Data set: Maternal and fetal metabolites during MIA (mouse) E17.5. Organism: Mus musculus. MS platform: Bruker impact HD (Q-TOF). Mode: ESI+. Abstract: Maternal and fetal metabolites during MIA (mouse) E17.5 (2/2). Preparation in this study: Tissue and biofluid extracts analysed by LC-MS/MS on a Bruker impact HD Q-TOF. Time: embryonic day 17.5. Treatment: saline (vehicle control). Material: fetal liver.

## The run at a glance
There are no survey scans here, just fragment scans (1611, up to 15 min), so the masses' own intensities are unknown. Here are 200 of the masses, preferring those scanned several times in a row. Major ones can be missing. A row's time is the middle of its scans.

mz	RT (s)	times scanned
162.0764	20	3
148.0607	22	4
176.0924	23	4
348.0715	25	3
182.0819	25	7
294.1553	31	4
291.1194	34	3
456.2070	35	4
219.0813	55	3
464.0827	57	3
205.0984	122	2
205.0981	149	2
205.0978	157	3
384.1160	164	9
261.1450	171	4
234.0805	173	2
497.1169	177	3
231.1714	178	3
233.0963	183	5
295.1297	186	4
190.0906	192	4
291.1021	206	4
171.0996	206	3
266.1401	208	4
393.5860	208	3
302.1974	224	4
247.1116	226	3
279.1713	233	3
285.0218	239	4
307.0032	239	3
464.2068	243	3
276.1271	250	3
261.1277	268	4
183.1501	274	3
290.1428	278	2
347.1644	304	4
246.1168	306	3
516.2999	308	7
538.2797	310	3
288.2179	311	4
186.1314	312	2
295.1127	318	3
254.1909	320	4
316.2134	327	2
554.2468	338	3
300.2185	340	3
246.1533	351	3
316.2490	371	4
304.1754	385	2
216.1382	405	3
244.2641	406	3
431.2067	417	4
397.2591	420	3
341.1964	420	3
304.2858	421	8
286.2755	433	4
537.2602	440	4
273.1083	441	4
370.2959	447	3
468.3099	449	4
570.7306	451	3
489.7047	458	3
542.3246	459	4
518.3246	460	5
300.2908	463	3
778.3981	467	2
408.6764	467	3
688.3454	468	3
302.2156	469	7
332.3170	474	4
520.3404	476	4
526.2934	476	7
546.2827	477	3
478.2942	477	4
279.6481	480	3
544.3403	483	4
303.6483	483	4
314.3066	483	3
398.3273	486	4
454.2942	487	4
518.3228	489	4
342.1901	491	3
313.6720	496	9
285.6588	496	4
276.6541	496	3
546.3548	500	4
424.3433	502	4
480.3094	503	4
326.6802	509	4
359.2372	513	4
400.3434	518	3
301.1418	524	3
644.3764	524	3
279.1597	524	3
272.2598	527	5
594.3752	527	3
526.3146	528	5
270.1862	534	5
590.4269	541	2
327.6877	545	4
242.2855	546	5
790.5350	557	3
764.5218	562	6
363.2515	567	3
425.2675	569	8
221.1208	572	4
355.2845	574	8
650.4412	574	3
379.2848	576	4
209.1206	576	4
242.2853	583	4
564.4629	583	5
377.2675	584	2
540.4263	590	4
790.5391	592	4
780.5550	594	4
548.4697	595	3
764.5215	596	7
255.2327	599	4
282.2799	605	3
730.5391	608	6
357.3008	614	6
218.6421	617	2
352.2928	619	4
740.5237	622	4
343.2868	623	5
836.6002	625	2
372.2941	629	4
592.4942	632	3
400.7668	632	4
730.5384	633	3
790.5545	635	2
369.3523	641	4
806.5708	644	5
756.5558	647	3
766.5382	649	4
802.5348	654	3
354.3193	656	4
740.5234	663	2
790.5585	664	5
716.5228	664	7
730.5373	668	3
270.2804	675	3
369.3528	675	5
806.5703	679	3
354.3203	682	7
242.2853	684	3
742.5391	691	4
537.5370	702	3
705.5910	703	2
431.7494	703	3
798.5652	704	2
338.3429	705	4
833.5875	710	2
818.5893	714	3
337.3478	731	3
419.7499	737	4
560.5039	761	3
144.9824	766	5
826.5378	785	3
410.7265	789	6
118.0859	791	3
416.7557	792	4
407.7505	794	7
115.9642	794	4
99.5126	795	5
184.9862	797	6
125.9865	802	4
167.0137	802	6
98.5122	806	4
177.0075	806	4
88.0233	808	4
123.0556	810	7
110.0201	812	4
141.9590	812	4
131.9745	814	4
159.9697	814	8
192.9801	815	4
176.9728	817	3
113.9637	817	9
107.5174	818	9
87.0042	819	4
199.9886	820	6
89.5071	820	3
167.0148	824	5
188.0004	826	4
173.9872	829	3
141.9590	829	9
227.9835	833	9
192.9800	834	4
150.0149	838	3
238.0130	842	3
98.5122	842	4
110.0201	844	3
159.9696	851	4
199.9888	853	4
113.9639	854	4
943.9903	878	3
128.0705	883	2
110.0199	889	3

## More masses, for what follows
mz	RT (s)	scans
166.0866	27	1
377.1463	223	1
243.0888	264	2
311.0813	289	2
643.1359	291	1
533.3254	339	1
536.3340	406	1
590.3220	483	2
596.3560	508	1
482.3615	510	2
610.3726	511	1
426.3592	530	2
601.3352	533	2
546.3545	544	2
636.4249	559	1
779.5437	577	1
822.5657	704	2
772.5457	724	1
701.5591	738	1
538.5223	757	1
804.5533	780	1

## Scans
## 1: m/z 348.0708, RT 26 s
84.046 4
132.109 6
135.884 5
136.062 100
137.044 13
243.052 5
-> Assigned product ions: 136.062 C5H6N5+, 84.046 C4H6NO+. [M+H]+ of C10H14N5O7P: adenosine 5'-monophosphate, Nc1ncnc2c1ncn2C1OC(COP(=O)(O)O)C(O)C1O, or an isomer much like it.
Candidates for C10H14N5O7P [M+H]+, with the chance of each: 0.46 adenosine 5'-monophosphate, Nc1ncnc2c1ncn2C1OC(COP(=O)(O)O)C(O)C1O; 0.11 2'-Adenylic acid, Nc1ncnc2c1ncn2C1OC(CO)C(O)C1OP(=O)(O)O; 0.11 3'-AMP, Nc1ncnc2c1ncn2C1OC(CO)C(OP(=O)(O)O)C1O; 0.06 Nc1ncnc2c1ncn2C1(O)OCC(OCP(=O)(O)O)C1O; 0.05 7-(5-O-phosphono-ribofuranosyl)-7H-purin-2-amine, N=c1nc2ncn(C3OC(COP(=O)(O)O)C(O)C3O)c2c[nH]1; 0.21 not listed

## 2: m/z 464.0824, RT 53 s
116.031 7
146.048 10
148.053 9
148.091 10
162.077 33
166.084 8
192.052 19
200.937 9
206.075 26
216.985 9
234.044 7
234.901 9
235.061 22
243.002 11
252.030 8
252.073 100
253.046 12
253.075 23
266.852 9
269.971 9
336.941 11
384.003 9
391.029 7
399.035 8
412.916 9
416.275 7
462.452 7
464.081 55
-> Peaks explained: 399.035 C13H12N4O9P+, 391.029 C11H12N4O10P+. Best structure, with high confidence: N(6)-(1,2-dicarboxyethyl)-AMP, O=C(O)CC(Nc1ncnc2c1ncn2C1OC(COP(=O)(O)O)C(O)C1O)C(=O)O (C14H18N5O11P, [M+H]+).
Candidates for C14H18N5O11P [M+H]+, with the chance of each: 0.97 N(6)-(1,2-dicarboxyethyl)-AMP, O=C(O)CC(Nc1ncnc2c1ncn2C1OC(COP(=O)(O)O)C(O)C1O)C(=O)O; 0.03 not listed

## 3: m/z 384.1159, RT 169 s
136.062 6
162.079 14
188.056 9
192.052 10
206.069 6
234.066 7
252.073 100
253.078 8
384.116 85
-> [M+H]+, C14H17N5O8, OC1C(O)C(CO)OC1n1cnc2c(NC(CC(=O)O)C(=O)O)ncnc21, S-N6-succinyladenosine [level 2]

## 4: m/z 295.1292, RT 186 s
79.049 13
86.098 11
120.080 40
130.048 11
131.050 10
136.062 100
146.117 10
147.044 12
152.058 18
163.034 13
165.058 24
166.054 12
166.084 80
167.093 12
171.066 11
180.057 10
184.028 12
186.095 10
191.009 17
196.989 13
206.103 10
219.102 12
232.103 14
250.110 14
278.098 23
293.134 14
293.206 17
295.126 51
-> Fragment formulas: 219.102 C13H15O3+, 171.066 C8H11O4+, 163.034 C4H7N2O5+, 147.044 C9H7O2+, 131.050 C9H7O+, 120.080 C8H10N+. Best structure, with high confidence: Glutamylphenylalanine, NC(CCC(=O)NC(Cc1ccccc1)C(=O)O)C(=O)O (C14H18N2O5, [M+H]+). Class: Carboxylic acids and derivatives.
Candidates for C14H18N2O5 [M+H]+, with the chance of each: 1.00 Glutamylphenylalanine, NC(CCC(=O)NC(Cc1ccccc1)C(=O)O)C(=O)O; 0.00 not listed

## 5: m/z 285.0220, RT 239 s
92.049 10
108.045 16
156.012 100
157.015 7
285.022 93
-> Peaks explained: 156.012 C6H6NO2S+, 108.045 C6H6NO+, 92.049 C6H6N+. [M+H]+ of C10H9ClN4O2S: Sulfachloropyridazine, Nc1ccc(S(=O)(=O)Nc2ccc(Cl)nn2)cc1, or an isomer much like it. Class: Benzene and substituted derivatives.
Candidates for C10H9ClN4O2S [M+H]+, with the chance of each: 0.46 Sulfachloropyridazine, Nc1ccc(S(=O)(=O)Nc2ccc(Cl)nn2)cc1; 0.04 Sulfaclozine, Nc1ccc(S(=O)(=O)Nc2cncc(Cl)n2)cc1; 0.50 not listed

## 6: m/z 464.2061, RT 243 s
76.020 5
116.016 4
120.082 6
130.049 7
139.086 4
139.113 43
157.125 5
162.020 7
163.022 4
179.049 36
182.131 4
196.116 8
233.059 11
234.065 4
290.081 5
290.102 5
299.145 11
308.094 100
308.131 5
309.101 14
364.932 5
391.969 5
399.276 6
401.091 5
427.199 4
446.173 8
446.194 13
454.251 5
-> [M+H]+ of C19H33N3O8S; probably 4-hydroxynonenal glutathione, CCCCCC(O)C(CC=O)SCC(NC(=O)CCC(N)C(=O)O)C(=O)NCC(=O)O or a near isomer.

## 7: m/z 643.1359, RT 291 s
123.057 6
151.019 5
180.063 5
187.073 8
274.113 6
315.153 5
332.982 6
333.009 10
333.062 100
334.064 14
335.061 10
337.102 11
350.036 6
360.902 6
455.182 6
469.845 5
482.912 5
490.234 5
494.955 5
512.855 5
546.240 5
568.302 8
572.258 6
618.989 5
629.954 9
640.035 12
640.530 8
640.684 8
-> [2M+Na]+ of C12H14N4O4S, probably Sulfadimethoxine, COc1cc(NS(=O)(=O)c2ccc(N)cc2)nc(OC)n1. Another ion of the same compound would help confirm this.

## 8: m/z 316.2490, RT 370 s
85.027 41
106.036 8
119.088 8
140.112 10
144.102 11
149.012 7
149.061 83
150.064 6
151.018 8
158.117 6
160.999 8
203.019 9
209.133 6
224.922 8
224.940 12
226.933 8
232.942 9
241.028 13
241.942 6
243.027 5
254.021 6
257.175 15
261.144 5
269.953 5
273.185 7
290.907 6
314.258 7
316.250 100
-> acylcarnitine; CAR 10:0; C17H33NO4; [M+H]+.

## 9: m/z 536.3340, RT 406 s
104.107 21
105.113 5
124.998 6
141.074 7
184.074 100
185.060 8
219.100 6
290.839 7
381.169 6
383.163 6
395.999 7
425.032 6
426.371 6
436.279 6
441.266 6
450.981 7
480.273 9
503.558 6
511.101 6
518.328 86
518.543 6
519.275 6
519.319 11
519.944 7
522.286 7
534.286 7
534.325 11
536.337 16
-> A weak lead: PC 18:1, C26H50NO8P, [M+H]+.

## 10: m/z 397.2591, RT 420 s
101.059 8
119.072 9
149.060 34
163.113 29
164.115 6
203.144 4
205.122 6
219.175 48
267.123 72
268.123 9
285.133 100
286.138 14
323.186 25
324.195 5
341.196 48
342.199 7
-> Tentatively CC(C)(C)c1cc(CCC(=O)OCC(CO)(CO)CO)cc(C(C)(C)C)c1O or a related isomer (C22H36O6, [M+H]+). Class: Fatty Acyls.
Candidates for C22H36O6 [M+H]+, with the chance of each: 0.45 CC(C)(C)c1cc(CCC(=O)OCC(CO)(CO)CO)cc(C(C)(C)C)c1O; 0.55 not listed

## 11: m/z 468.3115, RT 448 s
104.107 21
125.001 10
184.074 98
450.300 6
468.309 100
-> Fragments: 184.074 C5H15NO4P+, 104.107 C5H14NO+. C22H46NO7P, [M+H]+: LPC 14:0 or an isomer (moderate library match). The spectrum gives chain length, not branching or attachment site.

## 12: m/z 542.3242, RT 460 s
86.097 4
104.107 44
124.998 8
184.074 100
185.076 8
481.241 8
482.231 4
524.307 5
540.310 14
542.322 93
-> Fragments are those of a lysophosphatidylcholine. Mass fits LPC 20:5, C28H48NO7P, as [M+H]+. The chain is known only by its carbons and double bonds.

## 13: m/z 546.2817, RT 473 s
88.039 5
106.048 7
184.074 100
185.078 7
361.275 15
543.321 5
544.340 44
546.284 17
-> Assigned product ions: 361.275 C23H37O3+, 184.074 C5H15NO4P+, 88.039 C3H6NO2+. Probably LPS 20:4, C26H44NO9P, as [M+H]+.

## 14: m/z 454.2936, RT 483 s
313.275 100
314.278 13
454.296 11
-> Level 3: LPE 16:0 | C21H44NO7P | [M+H]+.

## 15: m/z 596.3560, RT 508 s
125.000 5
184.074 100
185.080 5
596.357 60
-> A weak lead: PC 20:1;O2, C28H54NO10P, [M+H]+.

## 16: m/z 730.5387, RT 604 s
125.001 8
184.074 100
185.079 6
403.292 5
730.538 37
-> phosphatidylcholine; PC 32:2; C40H76NO8P; [M+H]+.

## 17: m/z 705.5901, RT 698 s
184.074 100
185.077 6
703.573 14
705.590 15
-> [M+H]+ of SM 34:0;O2, C39H81N2O6P (rule-based lipid annotation).

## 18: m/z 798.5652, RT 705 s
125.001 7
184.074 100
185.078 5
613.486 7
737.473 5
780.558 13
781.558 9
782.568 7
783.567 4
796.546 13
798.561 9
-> Fragment formulas: 780.558 C44H79NO8P+, 184.074 C5H15NO4P+. Lipid PC 36:4;O (C44H80NO9P, [M+H]+); chains and positions are not fixed.

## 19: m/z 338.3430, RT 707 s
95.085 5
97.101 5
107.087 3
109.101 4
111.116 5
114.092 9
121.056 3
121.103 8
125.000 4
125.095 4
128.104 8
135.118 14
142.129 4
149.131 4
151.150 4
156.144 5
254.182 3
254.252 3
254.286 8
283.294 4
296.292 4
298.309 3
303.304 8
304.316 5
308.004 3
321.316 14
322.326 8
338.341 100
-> Probably FA 22:1 amide, C22H43NO, as [M+H]+.

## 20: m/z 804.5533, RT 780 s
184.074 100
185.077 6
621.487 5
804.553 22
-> Lipid PC 38:7 (C46H78NO8P, [M+H]+); chains and positions are not fixed.

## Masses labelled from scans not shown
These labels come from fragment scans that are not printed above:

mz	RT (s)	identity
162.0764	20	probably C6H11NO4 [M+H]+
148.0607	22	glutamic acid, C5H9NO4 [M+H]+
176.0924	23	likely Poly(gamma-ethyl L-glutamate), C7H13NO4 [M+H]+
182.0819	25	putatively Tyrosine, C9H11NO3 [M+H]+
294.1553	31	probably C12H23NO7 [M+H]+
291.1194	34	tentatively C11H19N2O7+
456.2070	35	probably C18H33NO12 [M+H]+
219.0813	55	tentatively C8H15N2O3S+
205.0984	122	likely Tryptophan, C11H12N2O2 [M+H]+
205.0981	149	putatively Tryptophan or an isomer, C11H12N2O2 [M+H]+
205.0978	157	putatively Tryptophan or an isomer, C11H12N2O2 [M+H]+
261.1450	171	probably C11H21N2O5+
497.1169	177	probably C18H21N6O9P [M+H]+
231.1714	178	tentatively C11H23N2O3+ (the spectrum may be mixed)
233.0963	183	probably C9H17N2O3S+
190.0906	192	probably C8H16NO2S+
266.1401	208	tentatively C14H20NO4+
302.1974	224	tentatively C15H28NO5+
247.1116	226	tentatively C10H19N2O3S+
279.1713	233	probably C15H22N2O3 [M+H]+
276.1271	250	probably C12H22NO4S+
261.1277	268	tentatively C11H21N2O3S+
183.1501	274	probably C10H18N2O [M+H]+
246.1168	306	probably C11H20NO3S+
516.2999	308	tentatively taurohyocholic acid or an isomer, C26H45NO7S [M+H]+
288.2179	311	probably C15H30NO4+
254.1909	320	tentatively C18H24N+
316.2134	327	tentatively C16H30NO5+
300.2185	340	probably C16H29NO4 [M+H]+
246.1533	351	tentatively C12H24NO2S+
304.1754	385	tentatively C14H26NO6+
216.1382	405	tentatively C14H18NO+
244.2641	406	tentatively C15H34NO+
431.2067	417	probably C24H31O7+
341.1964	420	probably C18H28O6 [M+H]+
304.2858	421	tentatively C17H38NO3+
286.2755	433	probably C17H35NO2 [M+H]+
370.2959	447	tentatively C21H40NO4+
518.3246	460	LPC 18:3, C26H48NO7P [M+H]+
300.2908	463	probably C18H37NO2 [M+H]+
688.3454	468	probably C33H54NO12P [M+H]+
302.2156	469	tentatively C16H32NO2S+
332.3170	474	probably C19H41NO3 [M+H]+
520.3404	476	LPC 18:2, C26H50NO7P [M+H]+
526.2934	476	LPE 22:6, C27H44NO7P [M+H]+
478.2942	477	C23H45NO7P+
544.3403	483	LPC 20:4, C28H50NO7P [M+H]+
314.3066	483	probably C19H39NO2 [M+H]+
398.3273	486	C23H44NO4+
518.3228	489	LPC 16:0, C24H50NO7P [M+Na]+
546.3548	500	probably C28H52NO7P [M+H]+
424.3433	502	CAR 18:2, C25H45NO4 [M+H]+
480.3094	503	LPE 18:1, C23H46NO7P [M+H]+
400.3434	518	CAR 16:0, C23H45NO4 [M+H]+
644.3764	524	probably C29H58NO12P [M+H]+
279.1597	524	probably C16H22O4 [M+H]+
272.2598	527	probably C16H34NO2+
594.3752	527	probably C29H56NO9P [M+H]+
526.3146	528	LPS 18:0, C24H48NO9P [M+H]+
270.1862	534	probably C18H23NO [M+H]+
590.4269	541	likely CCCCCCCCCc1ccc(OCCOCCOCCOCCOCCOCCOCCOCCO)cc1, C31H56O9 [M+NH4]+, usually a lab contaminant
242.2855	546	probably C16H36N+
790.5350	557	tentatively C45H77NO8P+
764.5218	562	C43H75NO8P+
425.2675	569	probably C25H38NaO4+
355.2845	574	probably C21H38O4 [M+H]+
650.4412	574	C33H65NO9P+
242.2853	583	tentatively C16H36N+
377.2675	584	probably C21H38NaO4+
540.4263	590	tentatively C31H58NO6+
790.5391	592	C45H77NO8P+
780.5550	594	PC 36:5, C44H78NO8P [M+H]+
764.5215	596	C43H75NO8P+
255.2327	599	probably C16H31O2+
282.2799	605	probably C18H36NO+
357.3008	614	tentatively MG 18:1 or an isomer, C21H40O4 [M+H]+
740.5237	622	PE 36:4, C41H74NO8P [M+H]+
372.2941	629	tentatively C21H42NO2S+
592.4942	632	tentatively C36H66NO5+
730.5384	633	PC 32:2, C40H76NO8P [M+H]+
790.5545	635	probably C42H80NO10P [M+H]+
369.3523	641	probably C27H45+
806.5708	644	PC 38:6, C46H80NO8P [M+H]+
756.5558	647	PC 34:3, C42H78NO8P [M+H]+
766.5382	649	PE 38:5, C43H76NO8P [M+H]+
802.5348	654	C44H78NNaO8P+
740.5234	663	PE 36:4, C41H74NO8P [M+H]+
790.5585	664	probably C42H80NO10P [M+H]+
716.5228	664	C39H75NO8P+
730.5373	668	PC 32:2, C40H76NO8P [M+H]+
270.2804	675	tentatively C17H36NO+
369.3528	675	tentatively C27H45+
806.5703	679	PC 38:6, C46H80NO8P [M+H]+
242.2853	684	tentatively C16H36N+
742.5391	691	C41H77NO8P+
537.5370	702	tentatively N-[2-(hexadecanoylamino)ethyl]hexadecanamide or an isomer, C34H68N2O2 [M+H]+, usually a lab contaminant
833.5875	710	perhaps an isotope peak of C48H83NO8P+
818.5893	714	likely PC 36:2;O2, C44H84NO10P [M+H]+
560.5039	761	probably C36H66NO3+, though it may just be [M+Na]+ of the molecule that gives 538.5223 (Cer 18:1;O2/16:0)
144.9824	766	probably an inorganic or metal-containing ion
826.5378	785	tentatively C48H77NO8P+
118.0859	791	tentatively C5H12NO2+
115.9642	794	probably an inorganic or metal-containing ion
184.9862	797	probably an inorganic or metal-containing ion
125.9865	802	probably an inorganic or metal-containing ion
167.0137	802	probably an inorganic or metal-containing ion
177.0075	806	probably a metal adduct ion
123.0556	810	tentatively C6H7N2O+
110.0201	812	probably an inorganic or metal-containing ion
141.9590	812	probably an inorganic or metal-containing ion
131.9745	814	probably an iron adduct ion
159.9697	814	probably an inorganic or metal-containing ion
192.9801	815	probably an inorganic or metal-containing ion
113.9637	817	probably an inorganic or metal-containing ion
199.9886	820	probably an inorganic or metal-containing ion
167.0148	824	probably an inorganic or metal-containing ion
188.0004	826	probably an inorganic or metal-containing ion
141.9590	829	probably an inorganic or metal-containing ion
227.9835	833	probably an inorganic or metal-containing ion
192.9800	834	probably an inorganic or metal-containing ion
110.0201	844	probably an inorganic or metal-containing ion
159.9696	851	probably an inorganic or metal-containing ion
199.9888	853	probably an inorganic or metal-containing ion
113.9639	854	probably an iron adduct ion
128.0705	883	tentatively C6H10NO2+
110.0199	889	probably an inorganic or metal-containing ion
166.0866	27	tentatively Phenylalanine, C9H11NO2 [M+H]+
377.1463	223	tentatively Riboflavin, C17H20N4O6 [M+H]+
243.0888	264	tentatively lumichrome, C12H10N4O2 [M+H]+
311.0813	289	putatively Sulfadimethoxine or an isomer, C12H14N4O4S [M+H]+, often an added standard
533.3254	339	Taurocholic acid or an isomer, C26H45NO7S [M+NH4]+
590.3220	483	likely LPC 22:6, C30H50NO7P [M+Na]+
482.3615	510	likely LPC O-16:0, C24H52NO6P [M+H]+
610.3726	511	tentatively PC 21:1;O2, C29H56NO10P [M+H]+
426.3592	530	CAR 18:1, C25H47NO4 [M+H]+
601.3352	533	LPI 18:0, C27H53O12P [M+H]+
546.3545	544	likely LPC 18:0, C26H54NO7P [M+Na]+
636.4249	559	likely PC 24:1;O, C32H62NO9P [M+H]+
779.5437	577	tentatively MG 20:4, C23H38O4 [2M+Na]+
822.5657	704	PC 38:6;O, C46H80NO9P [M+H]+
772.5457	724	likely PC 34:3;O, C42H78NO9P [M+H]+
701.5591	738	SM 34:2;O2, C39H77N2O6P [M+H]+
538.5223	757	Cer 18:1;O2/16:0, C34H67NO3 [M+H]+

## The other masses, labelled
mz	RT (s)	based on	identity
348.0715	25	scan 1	adenosine 5'-monophosphate or an isomer, C10H14N5O7P [M+H]+
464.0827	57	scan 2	N(6)-(1,2-dicarboxyethyl)-AMP, C14H18N5O11P [M+H]+
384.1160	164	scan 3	putatively S-N6-succinyladenosine, C14H17N5O8 [M+H]+
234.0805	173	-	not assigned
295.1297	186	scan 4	Glutamylphenylalanine, C14H18N2O5 [M+H]+
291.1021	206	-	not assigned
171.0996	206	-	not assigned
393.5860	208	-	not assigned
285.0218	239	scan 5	Sulfachloropyridazine or an isomer, C10H9ClN4O2S [M+H]+, often an added standard
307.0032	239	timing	probably [M+Na]+ of the molecule that gives 285.0218 (Sulfachloropyridazine or an isomer), often an added standard
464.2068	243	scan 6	likely 4-hydroxynonenal glutathione or an isomer, C19H33N3O8S [M+H]+
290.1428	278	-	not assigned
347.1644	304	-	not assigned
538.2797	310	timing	probably [M+Na]+ of the molecule that gives 516.2999 (tentatively taurohyocholic acid or an isomer)
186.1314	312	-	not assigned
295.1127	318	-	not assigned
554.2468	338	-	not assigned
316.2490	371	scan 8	CAR 10:0, C17H33NO4 [M+H]+
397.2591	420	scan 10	tentatively CC(C)(C)c1cc(CCC(=O)OCC(CO)(CO)CO)cc(C(C)(C)C)c1O or an isomer, C22H36O6 [M+H]+, usually a lab contaminant
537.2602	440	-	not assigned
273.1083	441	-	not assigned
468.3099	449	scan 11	tentatively LPC 14:0 or an isomer, C22H46NO7P [M+H]+
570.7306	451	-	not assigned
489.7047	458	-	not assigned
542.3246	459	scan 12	LPC 20:5, C28H48NO7P [M+H]+
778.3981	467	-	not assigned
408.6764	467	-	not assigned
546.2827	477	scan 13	likely LPS 20:4, C26H44NO9P [M+H]+
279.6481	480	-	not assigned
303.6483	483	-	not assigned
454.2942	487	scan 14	LPE 16:0, C21H44NO7P [M+H]+
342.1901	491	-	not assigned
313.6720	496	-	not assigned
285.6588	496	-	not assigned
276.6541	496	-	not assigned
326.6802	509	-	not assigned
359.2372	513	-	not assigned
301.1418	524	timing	probably [M+Na]+ of the molecule that gives 279.1597 (C16H22O4)
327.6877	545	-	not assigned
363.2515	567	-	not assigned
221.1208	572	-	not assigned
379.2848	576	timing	probably [M+H]+ of the molecule that gives 779.5437 (tentatively MG 20:4)
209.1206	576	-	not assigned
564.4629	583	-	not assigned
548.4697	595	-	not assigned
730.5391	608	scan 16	PC 32:2, C40H76NO8P [M+H]+
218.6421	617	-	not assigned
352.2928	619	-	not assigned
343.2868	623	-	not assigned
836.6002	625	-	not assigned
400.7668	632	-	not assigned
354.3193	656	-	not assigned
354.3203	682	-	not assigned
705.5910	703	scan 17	SM 34:0;O2, C39H81N2O6P [M+H]+
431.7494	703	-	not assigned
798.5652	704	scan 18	PC 36:4;O, C44H80NO9P [M+H]+
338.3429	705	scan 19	likely FA 22:1 amide, C22H43NO [M+H]+, usually a lab contaminant
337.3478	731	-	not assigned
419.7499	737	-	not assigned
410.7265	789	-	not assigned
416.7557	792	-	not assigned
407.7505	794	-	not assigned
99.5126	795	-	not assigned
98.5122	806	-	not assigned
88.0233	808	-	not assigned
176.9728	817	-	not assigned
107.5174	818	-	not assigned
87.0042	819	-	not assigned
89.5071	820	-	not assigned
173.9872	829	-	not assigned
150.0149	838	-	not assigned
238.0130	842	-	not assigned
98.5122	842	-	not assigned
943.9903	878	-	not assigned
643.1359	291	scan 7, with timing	probably [2M+Na]+ of the molecule that gives 311.0813 (putatively Sulfadimethoxine or an isomer), often an added standard
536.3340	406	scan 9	tentatively PC 18:1, C26H50NO8P [M+H]+
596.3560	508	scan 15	tentatively PC 20:1;O2, C28H54NO10P [M+H]+
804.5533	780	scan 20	PC 38:7, C46H78NO8P [M+H]+

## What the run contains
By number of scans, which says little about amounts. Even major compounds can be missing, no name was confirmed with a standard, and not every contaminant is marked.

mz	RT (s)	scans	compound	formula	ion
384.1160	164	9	putatively S-N6-succinyladenosine	C14H17N5O8	[M+H]+
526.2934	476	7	LPE 22:6	C27H44NO7P	[M+H]+
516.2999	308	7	tentatively taurohyocholic acid or an isomer	C26H45NO7S	[M+H]+
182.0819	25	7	putatively Tyrosine	C9H11NO3	[M+H]+
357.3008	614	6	tentatively MG 18:1 or an isomer	C21H40O4	[M+H]+
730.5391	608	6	PC 32:2	C40H76NO8P	[M+H]+
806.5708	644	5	PC 38:6	C46H80NO8P	[M+H]+
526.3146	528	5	LPS 18:0	C24H48NO9P	[M+H]+
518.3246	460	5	LPC 18:3	C26H48NO7P	[M+H]+
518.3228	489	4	LPC 16:0	C24H50NO7P	[M+Na]+
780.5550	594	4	PC 36:5	C44H78NO8P	[M+H]+
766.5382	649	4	PE 38:5	C43H76NO8P	[M+H]+
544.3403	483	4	LPC 20:4	C28H50NO7P	[M+H]+
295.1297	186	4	Glutamylphenylalanine	C14H18N2O5	[M+H]+
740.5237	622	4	PE 36:4	C41H74NO8P	[M+H]+
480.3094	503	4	LPE 18:1	C23H46NO7P	[M+H]+
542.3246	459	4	LPC 20:5	C28H48NO7P	[M+H]+
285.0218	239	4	Sulfachloropyridazine or an isomer, often an added standard	C10H9ClN4O2S	[M+H]+
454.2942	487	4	LPE 16:0	C21H44NO7P	[M+H]+
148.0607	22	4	glutamic acid	C5H9NO4	[M+H]+
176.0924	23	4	likely Poly(gamma-ethyl L-glutamate)	C7H13NO4	[M+H]+
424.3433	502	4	CAR 18:2	C25H45NO4	[M+H]+
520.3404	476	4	LPC 18:2	C26H50NO7P	[M+H]+
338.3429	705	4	likely FA 22:1 amide, usually a lab contaminant	C22H43NO	[M+H]+
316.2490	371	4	CAR 10:0	C17H33NO4	[M+H]+
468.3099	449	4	tentatively LPC 14:0 or an isomer	C22H46NO7P	[M+H]+
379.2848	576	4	tentatively MG 20:4	C23H38O4	probably [M+H]+
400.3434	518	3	CAR 16:0	C23H45NO4	[M+H]+
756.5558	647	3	PC 34:3	C42H78NO8P	[M+H]+
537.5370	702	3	tentatively N-[2-(hexadecanoylamino)ethyl]hexadecanamide or an isomer, usually a lab contaminant	C34H68N2O2	[M+H]+
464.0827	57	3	N(6)-(1,2-dicarboxyethyl)-AMP	C14H18N5O11P	[M+H]+
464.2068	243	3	likely 4-hydroxynonenal glutathione or an isomer	C19H33N3O8S	[M+H]+
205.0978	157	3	putatively Tryptophan or an isomer	C11H12N2O2	[M+H]+
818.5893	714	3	likely PC 36:2;O2	C44H84NO10P	[M+H]+
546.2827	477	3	likely LPS 20:4	C26H44NO9P	[M+H]+
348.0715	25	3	adenosine 5'-monophosphate or an isomer	C10H14N5O7P	[M+H]+
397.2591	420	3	tentatively CC(C)(C)c1cc(CCC(=O)OCC(CO)(CO)CO)cc(C(C)(C)C)c1O or an isomer, usually a lab contaminant	C22H36O6	[M+H]+
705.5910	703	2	SM 34:0;O2	C39H81N2O6P	[M+H]+
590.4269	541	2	likely CCCCCCCCCc1ccc(OCCOCCOCCOCCOCCOCCOCCOCCO)cc1, usually a lab contaminant	C31H56O9	[M+NH4]+
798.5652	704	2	PC 36:4;O	C44H80NO9P	[M+H]+
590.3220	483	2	likely LPC 22:6	C30H50NO7P	[M+Na]+
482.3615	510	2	likely LPC O-16:0	C24H52NO6P	[M+H]+
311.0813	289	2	putatively Sulfadimethoxine or an isomer, often an added standard	C12H14N4O4S	[M+H]+
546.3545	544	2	likely LPC 18:0	C26H54NO7P	[M+Na]+
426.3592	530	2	CAR 18:1	C25H47NO4	[M+H]+
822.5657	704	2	PC 38:6;O	C46H80NO9P	[M+H]+
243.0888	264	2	tentatively lumichrome	C12H10N4O2	[M+H]+
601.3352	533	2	LPI 18:0	C27H53O12P	[M+H]+
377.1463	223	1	tentatively Riboflavin	C17H20N4O6	[M+H]+
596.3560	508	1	tentatively PC 20:1;O2	C28H54NO10P	[M+H]+
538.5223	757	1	Cer 18:1;O2/16:0	C34H67NO3	[M+H]+
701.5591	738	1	SM 34:2;O2	C39H77N2O6P	[M+H]+
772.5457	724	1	likely PC 34:3;O	C42H78NO9P	[M+H]+
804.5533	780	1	PC 38:7	C46H78NO8P	[M+H]+
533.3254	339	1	Taurocholic acid or an isomer	C26H45NO7S	[M+NH4]+
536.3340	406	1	tentatively PC 18:1	C26H50NO8P	[M+H]+
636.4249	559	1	likely PC 24:1;O	C32H62NO9P	[M+H]+
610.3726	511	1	tentatively PC 21:1;O2	C29H56NO10P	[M+H]+
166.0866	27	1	tentatively Phenylalanine	C9H11NO2	[M+H]+